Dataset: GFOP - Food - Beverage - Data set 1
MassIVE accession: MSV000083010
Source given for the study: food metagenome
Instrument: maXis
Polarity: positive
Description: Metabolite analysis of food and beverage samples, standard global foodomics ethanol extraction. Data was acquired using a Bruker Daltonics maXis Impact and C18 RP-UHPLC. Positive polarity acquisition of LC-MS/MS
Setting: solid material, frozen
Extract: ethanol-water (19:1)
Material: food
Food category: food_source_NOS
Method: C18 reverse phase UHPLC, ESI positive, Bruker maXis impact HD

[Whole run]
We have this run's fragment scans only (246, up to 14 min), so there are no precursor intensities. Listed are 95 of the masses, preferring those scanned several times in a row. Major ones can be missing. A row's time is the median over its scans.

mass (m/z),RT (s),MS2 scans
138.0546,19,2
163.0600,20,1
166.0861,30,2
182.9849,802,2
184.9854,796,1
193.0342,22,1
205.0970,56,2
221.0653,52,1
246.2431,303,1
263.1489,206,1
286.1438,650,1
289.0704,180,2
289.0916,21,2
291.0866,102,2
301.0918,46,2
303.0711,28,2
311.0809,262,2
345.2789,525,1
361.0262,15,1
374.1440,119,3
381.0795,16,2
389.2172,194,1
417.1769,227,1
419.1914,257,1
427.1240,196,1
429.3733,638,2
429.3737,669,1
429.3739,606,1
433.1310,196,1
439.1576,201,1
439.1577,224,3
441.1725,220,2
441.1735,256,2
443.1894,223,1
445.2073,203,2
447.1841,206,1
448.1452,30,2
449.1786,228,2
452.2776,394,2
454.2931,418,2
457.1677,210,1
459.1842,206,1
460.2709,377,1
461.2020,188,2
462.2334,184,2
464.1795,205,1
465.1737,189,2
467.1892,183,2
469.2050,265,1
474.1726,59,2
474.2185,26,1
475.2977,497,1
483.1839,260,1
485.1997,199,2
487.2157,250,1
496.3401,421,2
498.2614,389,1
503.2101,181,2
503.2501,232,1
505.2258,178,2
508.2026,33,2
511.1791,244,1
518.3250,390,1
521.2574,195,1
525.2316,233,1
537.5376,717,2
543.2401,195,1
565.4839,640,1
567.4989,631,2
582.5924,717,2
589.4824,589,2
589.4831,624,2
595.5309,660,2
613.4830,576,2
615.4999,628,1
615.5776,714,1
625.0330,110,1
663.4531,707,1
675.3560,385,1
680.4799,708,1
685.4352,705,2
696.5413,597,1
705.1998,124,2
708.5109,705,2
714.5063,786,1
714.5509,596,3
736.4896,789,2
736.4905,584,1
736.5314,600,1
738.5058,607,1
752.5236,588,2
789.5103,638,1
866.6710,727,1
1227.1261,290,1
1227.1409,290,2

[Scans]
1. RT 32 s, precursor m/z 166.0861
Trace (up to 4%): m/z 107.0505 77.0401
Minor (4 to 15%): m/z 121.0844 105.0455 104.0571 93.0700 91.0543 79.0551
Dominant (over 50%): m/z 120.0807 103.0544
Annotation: C9H11NO2, seen as [M+H]+. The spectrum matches Phenylalanine, NC(Cc1ccccc1)C(=O)O (MSI level 2). Compound class: Organic acids and derivatives > Carboxylic acids and derivatives.
Annotated peaks:
  79.0551 C6H7+ (piece *c1ccccc1)
  91.0543 C7H7+ benzyl/tropylium
  93.0700 C7H9+ (piece *Cc1ccccc1)
  103.0544 C8H7+ loss of CH5NO2
  120.0807 C8H10N+ phenylalanine immonium

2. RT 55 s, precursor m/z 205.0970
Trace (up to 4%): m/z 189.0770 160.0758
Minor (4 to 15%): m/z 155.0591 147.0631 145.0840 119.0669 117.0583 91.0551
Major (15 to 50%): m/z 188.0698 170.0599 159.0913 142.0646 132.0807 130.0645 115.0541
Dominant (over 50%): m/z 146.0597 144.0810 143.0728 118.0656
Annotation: C11H12N2O2, seen as [M+H]+. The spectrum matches Tryptophan, NC(Cc1c[nH]c2ccccc12)C(=O)O (MSI level 2). Class: Organoheterocyclic compounds > Indoles and derivatives.
Annotated peaks:
  91.0551 C7H7+
  115.0541 C9H7+ loss of C2H6N2O2
  117.0583 C8H7N+•
  118.0656 C8H8N+ (piece *c1c[nH]c2ccccc12)
  130.0645 C9H8N+ indolylmethyl (quinolinium)
  132.0807 C9H10N+ (piece *Cc1c[nH]c2ccccc12)
  142.0646 C10H8N+ loss of CH5NO2
  143.0728 C10H9N+•
  144.0810 C10H10N+ loss of CH3NO2
  146.0597 C9H8NO+ loss of C2H5NO
  159.0913 C10H11N2+ tryptophan immonium
  170.0599 C11H8NO+ loss of H2O + NH3
  188.0698 C11H10NO2+ loss of NH3

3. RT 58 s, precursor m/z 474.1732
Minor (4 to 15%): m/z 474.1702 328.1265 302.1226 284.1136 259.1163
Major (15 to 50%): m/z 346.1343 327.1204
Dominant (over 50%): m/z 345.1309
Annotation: [M+H]+ of C20H23N7O7, probably Folinic acid, Nc1nc(=O)c2c([nH]1)NCC(CNc1ccc(C(=O)NC(CCC(=O)O)C(=O)O)cc1)N2C=O. Estimated probability 0.74. Likely class: Carboxylic acids and derivatives.
Chance of each structure for C20H23N7O7 [M+H]+:
  Folinic acid, Nc1nc(=O)c2c([nH]1)NCC(CNc1ccc(C(=O)NC(CCC(=O)O)C(=O)O)cc1)N2C=O 74%
  CN1C(=O)c2nc(N)nc(=O)n2CC1CNc1ccc(C(=O)NC(CCC(=O)O)C(=O)O)cc1 5%
  10-Formyltetrahydrofolate, Nc1nc2c(c(=O)[nH]1)NC(CN(C=O)c1ccc(C(=O)NC(CCC(=O)O)C(=O)O)cc1)CN2 3%
  not listed 18%
Annotated peaks:
  302.1226 C13H20NO7+
  327.1204 C15H15N6O3+ (piece *C(=O)c1ccc(NCC2CNc3[nH]c(N)nc(=O)c3N2C=O)cc1)
  345.1309 C15H17N6O4+
  474.1702 precursor

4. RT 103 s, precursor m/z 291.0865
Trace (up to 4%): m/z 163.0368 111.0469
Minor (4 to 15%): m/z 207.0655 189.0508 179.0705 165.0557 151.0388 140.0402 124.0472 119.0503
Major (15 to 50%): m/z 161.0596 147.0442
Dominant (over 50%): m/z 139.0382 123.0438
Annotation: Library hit: epicatechin; C15H14O6; [M+H]+; Oc1cc(O)c2c(c1)OC(c1ccc(O)c(O)c1)C(O)C2. Could also be 3`,4,4`,5,7-Pentahydroxyflavan (Oc1cc(O)c2c(c1)OC(c1ccc(O)c(O)c1)CC2O). Class: Phenylpropanoids and polyketides > Flavonoids.
Annotated peaks:
  123.0438 C7H7O2+
  139.0382 C7H7O3+
  147.0442 C9H7O2+
  151.0388 C8H7O3+
  161.0596 C10H9O2+
  179.0705 C10H11O3+
  207.0655 C11H11O4+ loss of C4H4O2

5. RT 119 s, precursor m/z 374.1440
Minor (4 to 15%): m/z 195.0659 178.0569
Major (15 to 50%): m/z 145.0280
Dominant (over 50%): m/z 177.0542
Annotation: [M+NH4]+ of C16H20O9; a weak lead is COc1cc(C=CC(=O)O)ccc1OC1OC(CO)C(O)C(O)C1O or something close to it. Estimated probability 0.53. Likely class: Organooxygen compounds.
Chance of each structure for C16H20O9 [M+NH4]+:
  COc1cc(C=CC(=O)O)ccc1OC1OC(CO)C(O)C(O)C1O 47%
  Feruloyl Hexoside, COc1cc(C=CC(=O)OC2OC(CO)C(O)C(O)C2O)ccc1O 12%
  not listed 41%
Annotated peaks:
  145.0280 C9H5O2+
  177.0542 C10H9O3+
  195.0659 C10H11O4+

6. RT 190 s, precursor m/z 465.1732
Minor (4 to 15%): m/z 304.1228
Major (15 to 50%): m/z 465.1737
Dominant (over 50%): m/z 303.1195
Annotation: Likely formula C21H30O10 ([M+Na]+, ion C21H30NaO10+). This scan alone may not settle the call. Estimated probability 0.92.
Annotated peaks:
  303.1195 C15H20NaO5+
  465.1737 precursor

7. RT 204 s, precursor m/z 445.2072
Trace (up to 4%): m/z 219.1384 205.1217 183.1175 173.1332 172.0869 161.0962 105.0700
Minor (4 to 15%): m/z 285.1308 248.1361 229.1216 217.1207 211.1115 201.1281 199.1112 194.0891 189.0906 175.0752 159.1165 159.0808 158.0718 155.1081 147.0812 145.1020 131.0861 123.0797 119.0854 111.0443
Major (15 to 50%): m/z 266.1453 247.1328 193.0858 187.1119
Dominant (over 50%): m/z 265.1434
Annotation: C21H32O10, [M+H]+, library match (level 2). SMILES OCC1OC(OC2CC3(C)COC(C)(C2)C3(O)C=CC(C)=CC(=O)O)C(O)C(O)C1O Regioisomers cannot be ruled out by MS2. Belongs to Lipids and lipid-like molecules > Prenol lipids.
Annotated peaks:
  105.0700 C8H9+
  111.0443 C6H7O2+
  119.0854 C9H11+
  123.0797 C8H11O+
  131.0861 C10H11+
  145.1020 C11H13+
  147.0812 C10H11O+
  159.0808 C11H11O+
  159.1165 C12H15+
  161.0962 C11H13O+
  173.1332 C13H17+
  175.0752 C11H11O2+
  183.1175 C14H15+
  187.1119 C13H15O+
  189.0906 C12H13O2+
  193.0858 C11H13O3+
  199.1112 C14H15O+
  201.1281 C14H17O+
  205.1217 C13H17O2+
  211.1115 C15H15O+
  229.1216 C15H17O2+
  247.1328 C15H19O3+
  265.1434 C15H21O4+

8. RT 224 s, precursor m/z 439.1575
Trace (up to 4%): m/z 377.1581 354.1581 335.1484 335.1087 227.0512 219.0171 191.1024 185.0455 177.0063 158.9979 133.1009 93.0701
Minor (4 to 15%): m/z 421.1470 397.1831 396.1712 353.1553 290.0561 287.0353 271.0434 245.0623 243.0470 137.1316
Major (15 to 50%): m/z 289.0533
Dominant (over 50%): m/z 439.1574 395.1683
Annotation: Likely formula C19H28O10 ([M+Na]+, ion C19H28NaO10+). Estimated probability 0.95.
Annotated peaks:
  93.0701 C7H9+
  133.1009 C10H13+
  137.1316 C10H17+
  243.0470 C8H12NaO7+
  245.0623 C8H14NaO7+
  271.0434 C9H12NaO8+
  289.0533 C9H14NaO9+
  377.1581 C18H26NaO7+ loss of CH2O3
  395.1683 C18H28NaO8+ loss of CO2
  421.1470 C19H26NaO9+ loss of H2O
  439.1574 precursor

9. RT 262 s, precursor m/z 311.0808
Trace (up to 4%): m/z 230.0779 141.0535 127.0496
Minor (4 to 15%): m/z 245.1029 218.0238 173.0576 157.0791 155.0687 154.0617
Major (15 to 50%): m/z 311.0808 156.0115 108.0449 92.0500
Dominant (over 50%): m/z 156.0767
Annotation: [M+H]+ of C12H14N4O4S, probably Sulfadimethoxine, COc1cc(NS(=O)(=O)c2ccc(N)cc2)nc(OC)n1. Estimated probability 0.79. Likely class: Benzene and substituted derivatives.
Chance of each structure for C12H14N4O4S [M+H]+:
  Sulfadimethoxine, COc1cc(NS(=O)(=O)c2ccc(N)cc2)nc(OC)n1 79%
  sulphamoprine, COc1cc(OC)nc(NS(=O)(=O)c2ccc(N)cc2)n1 9%
  Sulfadoxine, COc1ncnc(NS(=O)(=O)c2ccc(N)cc2)c1OC 5%
  not listed 7%
Annotated peaks:
  92.0500 C6H6N+ (piece *c1ccc(N)cc1)
  108.0449 C6H6NO+
  154.0617 C6H8N3O2+ (piece *Nc1cc(OC)nc(OC)n1)
  156.0115 C6H6NO2S+ (piece *S(=O)(=O)c1ccc(N)cc1)
  156.0767 C6H10N3O2+ (piece *Nc1cc(OC)nc(OC)n1)
  218.0238 C6H8N3O4S+ (piece *S(=O)(=O)Nc1cc(OC)nc(OC)n1)
  245.1029 C12H13N4O2+ loss of H2O2S
  311.0808 precursor

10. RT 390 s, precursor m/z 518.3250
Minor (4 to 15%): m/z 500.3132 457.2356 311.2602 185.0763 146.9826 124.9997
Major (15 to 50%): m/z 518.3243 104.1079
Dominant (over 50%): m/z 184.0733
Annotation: Tentatively the lipid LPC 18:3 (C26H48NO7P, [M+H]+). This scan alone may not settle the call. Estimated probability 0.64.
Annotated peaks:
  104.1079 C5H14NO+
  124.9997 C2H6O4P+
  184.0733 C5H15NO4P+
  500.3132 C26H47NO6P+ loss of H2O
  518.3243 precursor

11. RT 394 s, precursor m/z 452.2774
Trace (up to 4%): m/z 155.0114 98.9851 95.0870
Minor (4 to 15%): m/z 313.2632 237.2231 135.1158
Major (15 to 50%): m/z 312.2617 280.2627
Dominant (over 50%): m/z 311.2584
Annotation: lysophosphatidylethanolamine; LPE 16:1; C21H42NO7P; [M+H]+. Double-bond position and branching are not determined.
Annotated peaks:
  280.2627 C18H34NO+
  311.2584 C19H35O3+

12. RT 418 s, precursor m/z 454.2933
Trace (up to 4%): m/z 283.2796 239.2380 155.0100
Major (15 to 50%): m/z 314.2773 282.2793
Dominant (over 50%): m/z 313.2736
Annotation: Fragments are those of a lysophosphatidylethanolamine. Mass fits LPE 16:0, C21H44NO7P, as [M+H]+. Branching and the place of the chain on the backbone are not determined.
Annotated peaks:
  282.2793 C18H36NO+
  313.2736 C19H37O3+

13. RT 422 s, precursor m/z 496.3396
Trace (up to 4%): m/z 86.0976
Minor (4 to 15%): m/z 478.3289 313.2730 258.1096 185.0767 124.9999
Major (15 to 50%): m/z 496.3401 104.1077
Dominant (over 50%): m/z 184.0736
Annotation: Lipid: LPC 16:0 (C24H50NO7P, [M+H]+).
Annotated peaks:
  104.1077 C5H14NO+
  124.9999 C2H6O4P+
  184.0736 C5H15NO4P+
  258.1096 C8H21NO6P+
  313.2730 C19H37O3+
  478.3289 C24H49NO6P+ loss of H2O
  496.3401 precursor

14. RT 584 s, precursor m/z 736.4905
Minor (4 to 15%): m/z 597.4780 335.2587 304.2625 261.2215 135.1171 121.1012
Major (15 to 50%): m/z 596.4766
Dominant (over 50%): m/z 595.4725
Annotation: Lipid: PE 36:6 (C41H70NO8P, [M+H]+).
Annotated peaks:
  121.1012 C9H13+
  135.1171 C10H15+
  261.2215 C18H29O+
  304.2625 C20H34NO+
  335.2587 C21H35O3+
  595.4725 C39H63O4+

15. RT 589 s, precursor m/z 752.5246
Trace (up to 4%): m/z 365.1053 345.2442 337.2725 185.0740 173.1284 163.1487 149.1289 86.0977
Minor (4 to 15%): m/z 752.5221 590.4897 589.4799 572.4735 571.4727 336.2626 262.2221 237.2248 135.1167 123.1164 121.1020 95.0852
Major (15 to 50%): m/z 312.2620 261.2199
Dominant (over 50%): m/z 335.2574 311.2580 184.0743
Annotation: PC 34:5, C42H74NO8P, [M+H]+; phosphatidylcholine by its class-specific fragments.
Annotated peaks:
  95.0852 C7H11+
  121.1020 C9H13+
  123.1164 C9H15+
  135.1167 C10H15+
  184.0743 C5H15NO4P+
  311.2580 C19H35O3+
  335.2574 C21H35O3+
  571.4727 C37H63O4+
  590.4897 C33H69NO5P+
  752.5221 precursor

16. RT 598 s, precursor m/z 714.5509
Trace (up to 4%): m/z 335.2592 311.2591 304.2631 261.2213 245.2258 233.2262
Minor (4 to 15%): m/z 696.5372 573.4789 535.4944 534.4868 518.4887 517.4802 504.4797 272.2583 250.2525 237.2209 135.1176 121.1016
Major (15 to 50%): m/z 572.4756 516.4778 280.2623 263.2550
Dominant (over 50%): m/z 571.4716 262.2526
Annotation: Tentatively the lipid HexCer 34:2;O3 (C40H75NO9, [M+H]+). Estimated probability 0.57.
Annotated peaks:
  121.1016 C9H13+
  135.1176 C10H15+
  237.2209 C16H29O+
  250.2525 C17H32N+
  262.2526 C18H32N+
  272.2583 C16H34NO2+
  280.2623 C18H34NO+
  504.4797 C33H62NO2+
  516.4778 C34H62NO2+
  534.4868 C34H64NO3+
  571.4716 C37H63O4+

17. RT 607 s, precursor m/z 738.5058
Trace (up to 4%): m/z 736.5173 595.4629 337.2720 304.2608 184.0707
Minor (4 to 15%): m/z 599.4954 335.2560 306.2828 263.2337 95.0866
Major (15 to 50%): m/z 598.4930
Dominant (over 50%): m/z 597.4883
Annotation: Fragments are those of a phosphatidylethanolamine. Mass fits PE 36:5, C41H72NO8P, as [M+H]+.
Annotated peaks:
  597.4883 C39H65O4+

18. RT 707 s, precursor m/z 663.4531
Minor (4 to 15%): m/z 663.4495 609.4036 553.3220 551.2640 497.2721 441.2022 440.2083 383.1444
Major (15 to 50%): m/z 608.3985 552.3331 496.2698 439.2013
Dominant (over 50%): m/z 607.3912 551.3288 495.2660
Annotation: Neutral formula C42H63O4P ([M+H]+); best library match Tris(2,4-di-tert-butylphenyl)phosphate, SMILES CC(C)(C)c1ccc(OP(=O)(Oc2ccc(C(C)(C)C)cc2C(C)(C)C)Oc2ccc(C(C)(C)C)cc2C(C)(C)C)c(C(C)(C)C)c1. Compound class: Organic acids and derivatives > Organic phosphoric acids and derivatives.
Annotated peaks:
  495.2660 C30H40O4P+
  551.3288 C34H48O4P+
  607.3912 C38H56O4P+ loss of C4H8
  608.3985 C38H57O4P+•
  663.4495 precursor

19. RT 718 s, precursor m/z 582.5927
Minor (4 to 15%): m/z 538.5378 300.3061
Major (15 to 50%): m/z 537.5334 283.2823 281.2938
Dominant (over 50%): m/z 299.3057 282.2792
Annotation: [M+NH4]+ of C36H72N2O2; probably N-[2-(hexadecanoylamino)ethyl]octadecanamide, CCCCCCCCCCCCCCCCCC(=O)NCCNC(=O)CCCCCCCCCCCCCCC or a near isomer. Estimated probability 0.71.
Annotated peaks:
  282.2792 C18H36NO+
  299.3057 C18H39N2O+
  537.5334 C34H69N2O2+ loss of C2H7N

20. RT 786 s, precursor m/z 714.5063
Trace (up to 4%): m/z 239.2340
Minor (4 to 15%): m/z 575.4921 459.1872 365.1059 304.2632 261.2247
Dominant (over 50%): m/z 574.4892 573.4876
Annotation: Lipid: PE 34:3 (C39H72NO8P, [M+H]+).
Annotated peaks:
  304.2632 C20H34NO+
  573.4876 C37H65O4+

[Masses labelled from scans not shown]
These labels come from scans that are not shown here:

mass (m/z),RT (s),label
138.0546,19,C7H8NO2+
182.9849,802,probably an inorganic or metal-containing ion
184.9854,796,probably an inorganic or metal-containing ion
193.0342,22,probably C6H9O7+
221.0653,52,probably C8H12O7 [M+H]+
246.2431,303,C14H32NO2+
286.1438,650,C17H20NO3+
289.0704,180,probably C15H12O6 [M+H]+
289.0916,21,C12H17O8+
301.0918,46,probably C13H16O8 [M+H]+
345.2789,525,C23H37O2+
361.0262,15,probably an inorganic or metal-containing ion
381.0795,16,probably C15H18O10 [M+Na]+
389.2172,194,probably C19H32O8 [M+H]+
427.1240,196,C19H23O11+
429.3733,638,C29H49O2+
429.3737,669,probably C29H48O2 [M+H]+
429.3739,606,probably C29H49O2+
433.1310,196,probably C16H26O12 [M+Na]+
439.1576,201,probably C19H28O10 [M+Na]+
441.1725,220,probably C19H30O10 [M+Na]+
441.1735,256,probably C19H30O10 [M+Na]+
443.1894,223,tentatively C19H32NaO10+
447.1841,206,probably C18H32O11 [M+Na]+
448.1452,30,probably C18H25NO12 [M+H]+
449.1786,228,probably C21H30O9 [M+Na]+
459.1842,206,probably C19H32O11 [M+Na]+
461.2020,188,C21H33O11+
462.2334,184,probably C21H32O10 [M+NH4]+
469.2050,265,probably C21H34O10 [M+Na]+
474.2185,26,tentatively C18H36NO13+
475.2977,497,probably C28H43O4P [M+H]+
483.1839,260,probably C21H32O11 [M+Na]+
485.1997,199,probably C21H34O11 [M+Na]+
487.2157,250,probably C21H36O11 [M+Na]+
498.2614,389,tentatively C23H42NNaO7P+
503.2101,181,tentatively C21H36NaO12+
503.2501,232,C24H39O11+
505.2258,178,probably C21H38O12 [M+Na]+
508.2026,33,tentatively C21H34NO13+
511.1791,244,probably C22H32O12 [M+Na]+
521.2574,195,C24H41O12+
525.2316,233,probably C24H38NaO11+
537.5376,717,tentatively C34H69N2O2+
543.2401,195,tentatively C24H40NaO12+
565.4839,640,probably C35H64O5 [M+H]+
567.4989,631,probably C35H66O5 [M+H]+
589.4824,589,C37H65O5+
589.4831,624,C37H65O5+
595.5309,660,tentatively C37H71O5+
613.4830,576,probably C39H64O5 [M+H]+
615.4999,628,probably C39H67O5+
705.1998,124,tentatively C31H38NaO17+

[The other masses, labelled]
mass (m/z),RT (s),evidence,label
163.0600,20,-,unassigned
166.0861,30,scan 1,"putatively Phenylalanine, C9H11NO2 [M+H]+"
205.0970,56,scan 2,"putatively Tryptophan, C11H12N2O2 [M+H]+"
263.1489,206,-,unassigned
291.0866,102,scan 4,"putatively epicatechin or an isomer, C15H14O6 [M+H]+"
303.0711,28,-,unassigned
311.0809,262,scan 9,"likely Sulfadimethoxine, C12H14N4O4S [M+H]+, often an added standard"
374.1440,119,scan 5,"tentatively COc1cc(C=CC(=O)O)ccc1OC1OC(CO)C(O)C(O)C1O or an isomer, C16H20O9 [M+NH4]+"
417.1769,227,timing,probably [M+H]+ of the molecule that gives 439.1577 (C19H28O10)
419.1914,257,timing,probably [M+H]+ of the molecule that gives 441.1735 (C19H30O10)
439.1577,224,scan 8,probably C19H28O10 [M+Na]+
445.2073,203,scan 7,"putatively CC(C=CC1(O)C2(C)COC1(C)CC(OC1OC(CO)C(O)C(O)C1O)C2)=CC(=O)O or an isomer, C21H32O10 [M+H]+"
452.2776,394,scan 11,"LPE 16:1, C21H42NO7P [M+H]+"
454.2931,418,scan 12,"LPE 16:0, C21H44NO7P [M+H]+"
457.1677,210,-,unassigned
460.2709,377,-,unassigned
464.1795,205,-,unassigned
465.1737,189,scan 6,probably C21H30O10 [M+Na]+
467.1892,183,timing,probably [M+Na]+ of the molecule that gives 462.2334 (C21H32O10)
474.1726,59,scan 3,"likely Folinic acid, C20H23N7O7 [M+H]+"
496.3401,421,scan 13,"LPC 16:0, C24H50NO7P [M+H]+"
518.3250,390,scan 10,"tentatively LPC 18:3, C26H48NO7P [M+H]+"
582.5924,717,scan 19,"likely N-[2-(hexadecanoylamino)ethyl]octadecanamide or an isomer, C36H72N2O2 [M+NH4]+, usually a lab contaminant"
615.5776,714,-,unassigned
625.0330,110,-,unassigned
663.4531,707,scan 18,"putatively Tris(2,4-di-tert-butylphenyl)phosphate, C42H63O4P [M+H]+, usually a lab contaminant"
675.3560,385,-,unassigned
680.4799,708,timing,"probably [M+NH4]+ of the molecule that gives 663.4531 (putatively Tris(2,4-di-tert-butylphenyl)phosphate), usually a lab contaminant"
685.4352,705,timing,"probably [M+Na]+ of the molecule that gives 663.4531 (putatively Tris(2,4-di-tert-butylphenyl)phosphate), usually a lab contaminant"
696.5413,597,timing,probably [M+H-H2O]+ of the molecule that gives 714.5509 (tentatively HexCer 34:2;O3)
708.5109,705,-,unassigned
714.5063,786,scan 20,"PE 34:3, C39H72NO8P [M+H]+"
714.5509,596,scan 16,"tentatively HexCer 34:2;O3, C40H75NO9 [M+H]+"
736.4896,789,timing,probably [M+Na]+ of the molecule that gives 714.5063 (PE 34:3)
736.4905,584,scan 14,"PE 36:6, C41H70NO8P [M+H]+"
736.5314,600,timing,probably [M+Na]+ of the molecule that gives 714.5509 (tentatively HexCer 34:2;O3)
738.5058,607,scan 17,"PE 36:5, C41H72NO8P [M+H]+"
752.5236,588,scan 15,"PC 34:5, C42H74NO8P [M+H]+"
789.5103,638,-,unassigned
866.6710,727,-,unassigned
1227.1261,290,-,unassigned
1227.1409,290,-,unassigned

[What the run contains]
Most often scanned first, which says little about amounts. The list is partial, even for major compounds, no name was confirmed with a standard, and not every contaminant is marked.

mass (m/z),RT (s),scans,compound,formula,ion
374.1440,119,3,tentatively COc1cc(C=CC(=O)O)ccc1OC1OC(CO)C(O)C(O)C1O or an isomer,C16H20O9,[M+NH4]+
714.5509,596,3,tentatively HexCer 34:2;O3,C40H75NO9,[M+H]+
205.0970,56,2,putatively Tryptophan,C11H12N2O2,[M+H]+
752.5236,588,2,PC 34:5,C42H74NO8P,[M+H]+
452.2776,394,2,LPE 16:1,C21H42NO7P,[M+H]+
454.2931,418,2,LPE 16:0,C21H44NO7P,[M+H]+
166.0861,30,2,putatively Phenylalanine,C9H11NO2,[M+H]+
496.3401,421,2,LPC 16:0,C24H50NO7P,[M+H]+
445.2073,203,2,putatively CC(C=CC1(O)C2(C)COC1(C)CC(OC1OC(CO)C(O)C(O)C1O)C2)=CC(=O)O or an isomer,C21H32O10,[M+H]+
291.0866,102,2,putatively epicatechin or an isomer,C15H14O6,[M+H]+
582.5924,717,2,"likely N-[2-(hexadecanoylamino)ethyl]octadecanamide or an isomer, usually a lab contaminant",C36H72N2O2,[M+NH4]+
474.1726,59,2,likely Folinic acid,C20H23N7O7,[M+H]+
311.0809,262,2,"likely Sulfadimethoxine, often an added standard",C12H14N4O4S,[M+H]+
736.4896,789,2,PE 34:3,C39H72NO8P,probably [M+Na]+
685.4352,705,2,"putatively Tris(2,4-di-tert-butylphenyl)phosphate, usually a lab contaminant",C42H63O4P,probably [M+Na]+
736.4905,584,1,PE 36:6,C41H70NO8P,[M+H]+
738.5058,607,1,PE 36:5,C41H72NO8P,[M+H]+
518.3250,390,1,tentatively LPC 18:3,C26H48NO7P,[M+H]+